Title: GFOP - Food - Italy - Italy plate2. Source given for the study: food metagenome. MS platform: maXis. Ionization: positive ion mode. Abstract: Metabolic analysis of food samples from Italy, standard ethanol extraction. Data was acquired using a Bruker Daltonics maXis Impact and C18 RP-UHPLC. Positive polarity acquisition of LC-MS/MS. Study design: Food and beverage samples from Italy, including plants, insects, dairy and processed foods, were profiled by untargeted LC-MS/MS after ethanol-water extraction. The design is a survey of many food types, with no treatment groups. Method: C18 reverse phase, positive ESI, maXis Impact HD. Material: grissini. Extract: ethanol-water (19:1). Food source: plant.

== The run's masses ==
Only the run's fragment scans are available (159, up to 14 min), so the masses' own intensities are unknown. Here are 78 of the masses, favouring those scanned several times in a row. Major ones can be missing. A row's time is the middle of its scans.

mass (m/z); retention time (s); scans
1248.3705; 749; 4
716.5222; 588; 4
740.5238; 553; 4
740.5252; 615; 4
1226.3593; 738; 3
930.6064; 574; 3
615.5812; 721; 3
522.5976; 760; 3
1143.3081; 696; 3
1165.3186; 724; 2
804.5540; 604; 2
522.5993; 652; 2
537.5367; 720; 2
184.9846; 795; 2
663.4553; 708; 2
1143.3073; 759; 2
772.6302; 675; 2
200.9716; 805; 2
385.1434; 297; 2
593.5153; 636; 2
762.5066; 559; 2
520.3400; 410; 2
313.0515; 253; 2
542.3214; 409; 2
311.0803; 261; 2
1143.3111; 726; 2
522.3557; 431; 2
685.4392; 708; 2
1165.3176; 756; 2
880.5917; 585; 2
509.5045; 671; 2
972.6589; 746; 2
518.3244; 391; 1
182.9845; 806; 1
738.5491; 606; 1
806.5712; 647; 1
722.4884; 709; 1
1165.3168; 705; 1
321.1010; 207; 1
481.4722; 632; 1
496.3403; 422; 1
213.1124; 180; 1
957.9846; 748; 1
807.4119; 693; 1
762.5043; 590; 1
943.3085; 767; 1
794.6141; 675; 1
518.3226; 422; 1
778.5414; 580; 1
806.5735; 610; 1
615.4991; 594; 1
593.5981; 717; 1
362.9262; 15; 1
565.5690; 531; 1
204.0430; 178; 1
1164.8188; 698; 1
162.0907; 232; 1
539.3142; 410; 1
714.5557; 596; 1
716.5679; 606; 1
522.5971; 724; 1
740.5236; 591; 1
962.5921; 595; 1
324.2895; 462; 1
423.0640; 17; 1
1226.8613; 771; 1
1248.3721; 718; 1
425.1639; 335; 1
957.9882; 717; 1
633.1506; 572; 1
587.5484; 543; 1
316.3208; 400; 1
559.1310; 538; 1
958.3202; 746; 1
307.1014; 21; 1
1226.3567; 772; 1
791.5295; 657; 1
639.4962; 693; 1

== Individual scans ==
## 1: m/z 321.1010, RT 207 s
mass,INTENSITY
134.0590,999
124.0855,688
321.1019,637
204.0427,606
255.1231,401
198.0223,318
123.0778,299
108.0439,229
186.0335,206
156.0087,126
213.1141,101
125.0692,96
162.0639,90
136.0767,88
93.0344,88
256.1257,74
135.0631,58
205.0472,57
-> Assigned product ions: 255.1231 C14H15N4O+, 204.0427 C6H10N3O3S+, 198.0223 C8H8NO3S+, 134.0590 C8H8NO+, 124.0855 C6H10N3+. C14H16N4O3S, seen as [M+H]+. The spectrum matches N4-Acetylsulfamethazine, CC(=O)Nc1ccc(S(=O)(=O)Nc2nc(C)cc(C)n2)cc1 (MSI level 2).

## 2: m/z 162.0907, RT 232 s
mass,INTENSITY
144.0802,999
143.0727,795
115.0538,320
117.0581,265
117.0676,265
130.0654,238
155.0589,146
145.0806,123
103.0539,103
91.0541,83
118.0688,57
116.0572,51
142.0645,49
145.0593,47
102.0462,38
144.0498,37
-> Losses from the precursor: H2O to 144.0802, CH3NO to 117.0676. Likely Indole-3-ethanol, OCCc1c[nH]c2ccccc12 (C10H11NO, [M+H]+). Estimated probability 0.76. Likely class: Indoles and derivatives.
Chance of each structure for C10H11NO [M+H]+: Indole-3-ethanol, OCCc1c[nH]c2ccccc12, p=76%; not listed, p=24%

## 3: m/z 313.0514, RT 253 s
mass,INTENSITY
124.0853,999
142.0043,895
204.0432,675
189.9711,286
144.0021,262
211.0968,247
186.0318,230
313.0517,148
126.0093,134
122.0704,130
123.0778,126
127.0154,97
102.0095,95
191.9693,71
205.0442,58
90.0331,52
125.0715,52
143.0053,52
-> Peaks explained: 189.9711 C6H5ClNO2S+, 142.0043 C6H5ClNO+, 124.0853 C6H10N3+. Tentatively Cc1cc(C)nc(NS(=O)(=O)c2ccc(N)c(Cl)c2)n1 (C12H13ClN4O2S, [M+H]+). Estimated probability 0.65. Likely class: Benzene and substituted derivatives.
Chance of each structure for C12H13ClN4O2S [M+H]+: Cc1cc(C)nc(NS(=O)(=O)c2ccc(N)c(Cl)c2)n1, p=65%; Cc1cc(C)nc(NS(=O)(=O)c2ccc(N)cc2Cl)n1, p=5%; not listed, p=30%

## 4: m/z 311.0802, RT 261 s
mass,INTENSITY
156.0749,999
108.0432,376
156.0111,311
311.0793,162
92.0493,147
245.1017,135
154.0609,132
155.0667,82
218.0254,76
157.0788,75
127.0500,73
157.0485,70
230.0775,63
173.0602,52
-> Likely Sulfadimethoxine, COc1cc(NS(=O)(=O)c2ccc(N)cc2)nc(OC)n1 (C12H14N4O4S, [M+H]+). Estimated probability 0.79. Likely class: Benzene and substituted derivatives.
Chance of each structure for C12H14N4O4S [M+H]+: Sulfadimethoxine, COc1cc(NS(=O)(=O)c2ccc(N)cc2)nc(OC)n1, p=79%; sulphamoprine, COc1cc(OC)nc(NS(=O)(=O)c2ccc(N)cc2)n1, p=9%; Sulfadoxine, COc1ncnc(NS(=O)(=O)c2ccc(N)cc2)c1OC, p=5%; not listed, p=7%

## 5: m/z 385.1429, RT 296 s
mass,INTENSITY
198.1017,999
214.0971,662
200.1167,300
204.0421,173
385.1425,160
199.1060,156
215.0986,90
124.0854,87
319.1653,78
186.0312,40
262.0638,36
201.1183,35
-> Likely formula C18H20N6O2S ([M+H]+, ion C18H21N6O2S+). Estimated probability 0.97. Likely class: Benzene and substituted derivatives.
Chance of each structure for C18H20N6O2S [M+H]+: Cc1cc(C)nc(Nc2ccc(S(=O)(=O)Nc3nc(C)cc(C)n3)cc2)n1 (in silico), p=23%; not listed, p=77%

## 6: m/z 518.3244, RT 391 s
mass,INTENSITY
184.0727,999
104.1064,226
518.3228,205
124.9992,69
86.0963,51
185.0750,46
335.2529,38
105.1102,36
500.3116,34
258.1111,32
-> Assigned product ions: 184.0727 C5H15NO4P+, 124.9992 C2H6O4P+, 104.1064 C5H14NO+, 86.0963 C5H12N+. [M+H]+ of LPC 18:3, C26H48NO7P (rule-based lipid annotation).

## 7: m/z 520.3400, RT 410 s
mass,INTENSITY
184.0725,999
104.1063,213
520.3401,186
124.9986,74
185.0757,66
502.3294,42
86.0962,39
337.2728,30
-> Assigned ions: 184.0725 C5H15NO4P+, 124.9986 C2H6O4P+, 104.1063 C5H14NO+. Lipid: LPC 18:2 (C26H50NO7P, [M+H]+). Double-bond position and branching are not determined.

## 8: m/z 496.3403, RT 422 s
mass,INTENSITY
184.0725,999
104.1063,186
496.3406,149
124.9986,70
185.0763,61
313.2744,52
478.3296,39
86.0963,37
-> Assigned product ions: 184.0725 C5H15NO4P+, 124.9986 C2H6O4P+, 104.1063 C5H14NO+. Lipid: LPC 16:0 (C24H50NO7P, [M+H]+).

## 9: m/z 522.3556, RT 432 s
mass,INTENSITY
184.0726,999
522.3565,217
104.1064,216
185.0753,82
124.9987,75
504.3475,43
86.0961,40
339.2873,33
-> Assigned product ions: 184.0726 C5H15NO4P+, 124.9987 C2H6O4P+, 104.1064 C5H14NO+. LPC 18:1, C26H52NO7P, [M+H]+; lysophosphatidylcholine by its class-specific fragments.

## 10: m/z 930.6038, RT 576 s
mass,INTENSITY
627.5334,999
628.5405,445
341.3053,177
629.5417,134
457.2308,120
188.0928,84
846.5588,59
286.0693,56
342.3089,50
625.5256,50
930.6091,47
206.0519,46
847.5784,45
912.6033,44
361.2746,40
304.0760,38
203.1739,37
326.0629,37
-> Fragments: 628.5405 C37H75NO4P+, 627.5334 C41H71O4+, 341.3053 C21H41O3+. Likely formula C49H88NO13P ([M+H]+, ion C49H89NO13P+). Estimated probability 0.87. Likely class: Glycerophospholipids.

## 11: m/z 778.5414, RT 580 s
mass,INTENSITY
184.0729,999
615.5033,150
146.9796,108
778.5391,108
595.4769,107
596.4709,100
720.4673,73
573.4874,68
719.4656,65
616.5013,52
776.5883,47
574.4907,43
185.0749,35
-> [M+H]+ of PC 36:6, C44H76NO8P. Estimated probability 0.95.

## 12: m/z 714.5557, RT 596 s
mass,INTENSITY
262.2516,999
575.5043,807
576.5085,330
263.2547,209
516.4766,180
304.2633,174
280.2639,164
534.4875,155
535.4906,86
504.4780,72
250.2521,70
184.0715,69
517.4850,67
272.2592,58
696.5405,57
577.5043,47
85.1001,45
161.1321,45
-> Losses from the precursor: C6H12O6 to 534.4875. A weak lead: HexCer 34:2;O3, C40H75NO9, [M+H]+. Estimated probability 0.52.

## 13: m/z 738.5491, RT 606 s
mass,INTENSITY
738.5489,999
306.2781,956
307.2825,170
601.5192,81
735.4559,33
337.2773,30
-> [M+Na]+ of HexCer 34:1;O3, C40H77NO9. This ion alone may not settle the call. Estimated probability 0.92.

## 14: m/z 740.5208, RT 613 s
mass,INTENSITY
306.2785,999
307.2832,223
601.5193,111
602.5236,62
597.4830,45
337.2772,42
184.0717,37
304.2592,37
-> Assigned ions: 601.5193 C39H69O4+, 306.2785 C20H36NO+. Likely LNAPE 18:2/N-18:2, CCCCCC=CCC=CCCCCCCCC(=O)NCCOP(=O)(O)OCC(O)COC(=O)CCCCCCCC=CCC=CCCCCC or a close isomer (C41H74NO8P, [M+H]+). Estimated probability 0.77. Likely class: Glycerophospholipids.

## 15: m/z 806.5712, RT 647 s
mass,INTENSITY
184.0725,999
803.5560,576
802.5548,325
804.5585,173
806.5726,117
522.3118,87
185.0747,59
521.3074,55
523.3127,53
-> Lipid: PC 38:6 (C46H80NO8P, [M+H]+).

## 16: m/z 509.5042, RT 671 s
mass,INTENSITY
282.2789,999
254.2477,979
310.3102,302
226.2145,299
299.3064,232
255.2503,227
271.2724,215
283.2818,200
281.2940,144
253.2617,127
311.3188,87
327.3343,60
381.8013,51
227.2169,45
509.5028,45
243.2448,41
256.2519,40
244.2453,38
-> Fragments: 282.2789 C18H36NO+, 254.2477 C16H32NO+. [M+H]+ of C32H64N2O2; a weak lead is N-[2-(tetradecanoylamino)ethyl]hexadecanamide, CCCCCCCCCCCCCCCC(=O)NCCNC(=O)CCCCCCCCCCCCC or something close to it. Estimated probability 0.50. Likely class: Fatty Acyls.

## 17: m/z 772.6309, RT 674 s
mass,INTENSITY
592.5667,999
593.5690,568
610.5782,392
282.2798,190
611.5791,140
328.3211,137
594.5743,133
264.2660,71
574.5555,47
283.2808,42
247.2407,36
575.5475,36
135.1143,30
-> Losses from the precursor: C6H10O5 to 610.5782, C6H12O6 to 592.5667. Peaks explained: 610.5782 C38H76NO4+, 592.5667 C38H74NO3+, 328.3211 C20H42NO2+, 282.2798 C18H36NO+. Likely formula C44H85NO9 ([M+H]+, ion C44H86NO9+). Estimated probability 0.99.

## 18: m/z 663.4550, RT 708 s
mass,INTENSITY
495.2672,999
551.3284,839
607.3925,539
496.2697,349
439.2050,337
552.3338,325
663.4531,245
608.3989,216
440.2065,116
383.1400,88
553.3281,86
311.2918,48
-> Assigned product ions: 607.3925 C38H56O4P+, 551.3284 C34H48O4P+, 383.1400 C22H24O4P+. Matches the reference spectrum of Tris(2,4-di-tert-butylphenyl)phosphate. Formula C42H63O4P, ion [M+H]+, structure CC(C)(C)c1ccc(OP(=O)(Oc2ccc(C(C)(C)C)cc2C(C)(C)C)Oc2ccc(C(C)(C)C)cc2C(C)(C)C)c(C(C)(C)C)c1. Compound class: Organic phosphoric acids and derivatives.

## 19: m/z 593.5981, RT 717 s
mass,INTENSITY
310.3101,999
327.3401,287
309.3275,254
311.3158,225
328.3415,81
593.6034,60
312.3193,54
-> Likely CCCCCCCCCCCCCCCCCC(=O)NCCNC(=O)CCCCCCCCCCCCCCCCC or a close isomer (C38H76N2O2, [M+H]+). Estimated probability 0.75.

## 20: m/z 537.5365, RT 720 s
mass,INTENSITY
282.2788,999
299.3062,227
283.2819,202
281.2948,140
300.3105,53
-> Fragments: 299.3062 C18H39N2O+, 282.2788 C18H36NO+, 281.2948 C18H37N2+. [M+H]+ of C34H68N2O2; a weak lead is N-[2-(hexadecanoylamino)ethyl]hexadecanamide, CCCCCCCCCCCCCCCC(=O)NCCNC(=O)CCCCCCCCCCCCCCC or something close to it. Estimated probability 0.68. Likely class: Fatty Acyls.

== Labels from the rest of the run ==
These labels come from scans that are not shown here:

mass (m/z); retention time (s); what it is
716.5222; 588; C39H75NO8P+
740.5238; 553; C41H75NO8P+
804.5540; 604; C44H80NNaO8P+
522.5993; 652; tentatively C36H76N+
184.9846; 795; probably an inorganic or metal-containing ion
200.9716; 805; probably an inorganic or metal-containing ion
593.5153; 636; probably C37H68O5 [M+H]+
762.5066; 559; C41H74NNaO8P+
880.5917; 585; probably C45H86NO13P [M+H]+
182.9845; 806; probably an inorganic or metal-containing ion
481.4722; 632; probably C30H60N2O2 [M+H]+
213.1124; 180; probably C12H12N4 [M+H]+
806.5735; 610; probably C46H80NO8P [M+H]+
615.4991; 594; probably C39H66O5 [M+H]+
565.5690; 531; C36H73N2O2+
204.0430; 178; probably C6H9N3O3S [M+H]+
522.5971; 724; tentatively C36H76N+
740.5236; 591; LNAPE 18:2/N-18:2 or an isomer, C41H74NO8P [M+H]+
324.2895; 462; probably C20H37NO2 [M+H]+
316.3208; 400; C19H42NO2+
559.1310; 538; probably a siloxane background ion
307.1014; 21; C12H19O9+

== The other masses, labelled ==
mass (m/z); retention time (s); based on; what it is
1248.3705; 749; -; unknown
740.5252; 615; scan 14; likely LNAPE 18:2/N-18:2 or an isomer, C41H74NO8P [M+H]+
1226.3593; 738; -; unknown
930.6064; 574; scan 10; probably C49H88NO13P [M+H]+
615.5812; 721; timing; probably [M+Na]+ of the molecule that gives 593.5981 (C38H76N2O2), usually a lab contaminant
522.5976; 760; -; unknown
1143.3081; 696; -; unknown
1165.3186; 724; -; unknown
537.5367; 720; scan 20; tentatively N-[2-(hexadecanoylamino)ethyl]hexadecanamide or an isomer, C34H68N2O2 [M+H]+, usually a lab contaminant
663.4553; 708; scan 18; putatively Tris(2,4-di-tert-butylphenyl)phosphate, C42H63O4P [M+H]+, usually a lab contaminant
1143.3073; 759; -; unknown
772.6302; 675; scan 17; probably C44H85NO9 [M+H]+
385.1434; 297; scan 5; probably C18H20N6O2S [M+H]+
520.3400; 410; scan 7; LPC 18:2, C26H50NO7P [M+H]+
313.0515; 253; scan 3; tentatively Cc1cc(C)nc(NS(=O)(=O)c2ccc(N)c(Cl)c2)n1, C12H13ClN4O2S [M+H]+, often an added standard
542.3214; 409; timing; probably [M+Na]+ of the molecule that gives 520.3400 (LPC 18:2)
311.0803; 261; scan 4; likely Sulfadimethoxine, C12H14N4O4S [M+H]+, often an added standard
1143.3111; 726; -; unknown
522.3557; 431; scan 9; LPC 18:1, C26H52NO7P [M+H]+
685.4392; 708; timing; probably [M+Na]+ of the molecule that gives 663.4553 (putatively Tris(2,4-di-tert-butylphenyl)phosphate), usually a lab contaminant
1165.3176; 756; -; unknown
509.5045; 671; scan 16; tentatively N-[2-(tetradecanoylamino)ethyl]hexadecanamide or an isomer, C32H64N2O2 [M+H]+, usually a lab contaminant
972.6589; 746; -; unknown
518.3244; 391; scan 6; LPC 18:3, C26H48NO7P [M+H]+
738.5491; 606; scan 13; likely HexCer 34:1;O3, C40H77NO9 [M+Na]+
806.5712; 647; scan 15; PC 38:6, C46H80NO8P [M+H]+
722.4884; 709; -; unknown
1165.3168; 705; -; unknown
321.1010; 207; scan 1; putatively N4-Acetylsulfamethazine, C14H16N4O3S [M+H]+
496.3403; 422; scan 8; LPC 16:0, C24H50NO7P [M+H]+
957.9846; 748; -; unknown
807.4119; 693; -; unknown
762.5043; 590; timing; probably [M+Na]+ of the molecule that gives 740.5236 (LNAPE 18:2/N-18:2 or an isomer)
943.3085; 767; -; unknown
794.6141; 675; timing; probably [M+Na]+ of the molecule that gives 772.6302 (C44H85NO9)
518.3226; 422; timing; probably [M+Na]+ of the molecule that gives 496.3403 (LPC 16:0)
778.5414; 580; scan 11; PC 36:6, C44H76NO8P [M+H]+
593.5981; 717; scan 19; likely CCCCCCCCCCCCCCCCCC(=O)NCCNC(=O)CCCCCCCCCCCCCCCCC or an isomer, C38H76N2O2 [M+H]+, usually a lab contaminant
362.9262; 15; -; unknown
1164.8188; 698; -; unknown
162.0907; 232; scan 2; likely Indole-3-ethanol, C10H11NO [M+H]+
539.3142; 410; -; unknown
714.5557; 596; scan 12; tentatively HexCer 34:2;O3, C40H75NO9 [M+H]+
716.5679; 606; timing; probably [M+H]+ of the molecule that gives 738.5491 (likely HexCer 34:1;O3)
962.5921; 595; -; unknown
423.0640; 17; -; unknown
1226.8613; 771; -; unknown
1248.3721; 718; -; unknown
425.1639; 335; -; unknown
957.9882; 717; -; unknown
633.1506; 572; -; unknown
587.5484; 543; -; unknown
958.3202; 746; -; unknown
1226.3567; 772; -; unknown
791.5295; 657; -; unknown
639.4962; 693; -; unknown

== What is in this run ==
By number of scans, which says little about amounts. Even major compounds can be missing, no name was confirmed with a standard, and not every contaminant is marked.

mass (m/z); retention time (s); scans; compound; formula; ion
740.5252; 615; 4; likely LNAPE 18:2/N-18:2 or an isomer; C41H74NO8P; [M+H]+
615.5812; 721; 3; likely CCCCCCCCCCCCCCCCCC(=O)NCCNC(=O)CCCCCCCCCCCCCCCCC or an isomer, usually a lab contaminant; C38H76N2O2; probably [M+Na]+
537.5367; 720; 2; tentatively N-[2-(hexadecanoylamino)ethyl]hexadecanamide or an isomer, usually a lab contaminant; C34H68N2O2; [M+H]+
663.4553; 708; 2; putatively Tris(2,4-di-tert-butylphenyl)phosphate, usually a lab contaminant; C42H63O4P; [M+H]+
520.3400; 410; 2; LPC 18:2; C26H50NO7P; [M+H]+
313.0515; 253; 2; tentatively Cc1cc(C)nc(NS(=O)(=O)c2ccc(N)c(Cl)c2)n1, often an added standard; C12H13ClN4O2S; [M+H]+
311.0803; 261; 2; likely Sulfadimethoxine, often an added standard; C12H14N4O4S; [M+H]+
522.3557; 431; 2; LPC 18:1; C26H52NO7P; [M+H]+
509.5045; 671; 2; tentatively N-[2-(tetradecanoylamino)ethyl]hexadecanamide or an isomer, usually a lab contaminant; C32H64N2O2; [M+H]+
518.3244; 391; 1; LPC 18:3; C26H48NO7P; [M+H]+
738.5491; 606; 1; likely HexCer 34:1;O3; C40H77NO9; [M+Na]+
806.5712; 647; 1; PC 38:6; C46H80NO8P; [M+H]+
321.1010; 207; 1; putatively N4-Acetylsulfamethazine; C14H16N4O3S; [M+H]+
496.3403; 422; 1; LPC 16:0; C24H50NO7P; [M+H]+
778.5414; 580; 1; PC 36:6; C44H76NO8P; [M+H]+
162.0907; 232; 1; likely Indole-3-ethanol; C10H11NO; [M+H]+
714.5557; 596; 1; tentatively HexCer 34:2;O3; C40H75NO9; [M+H]+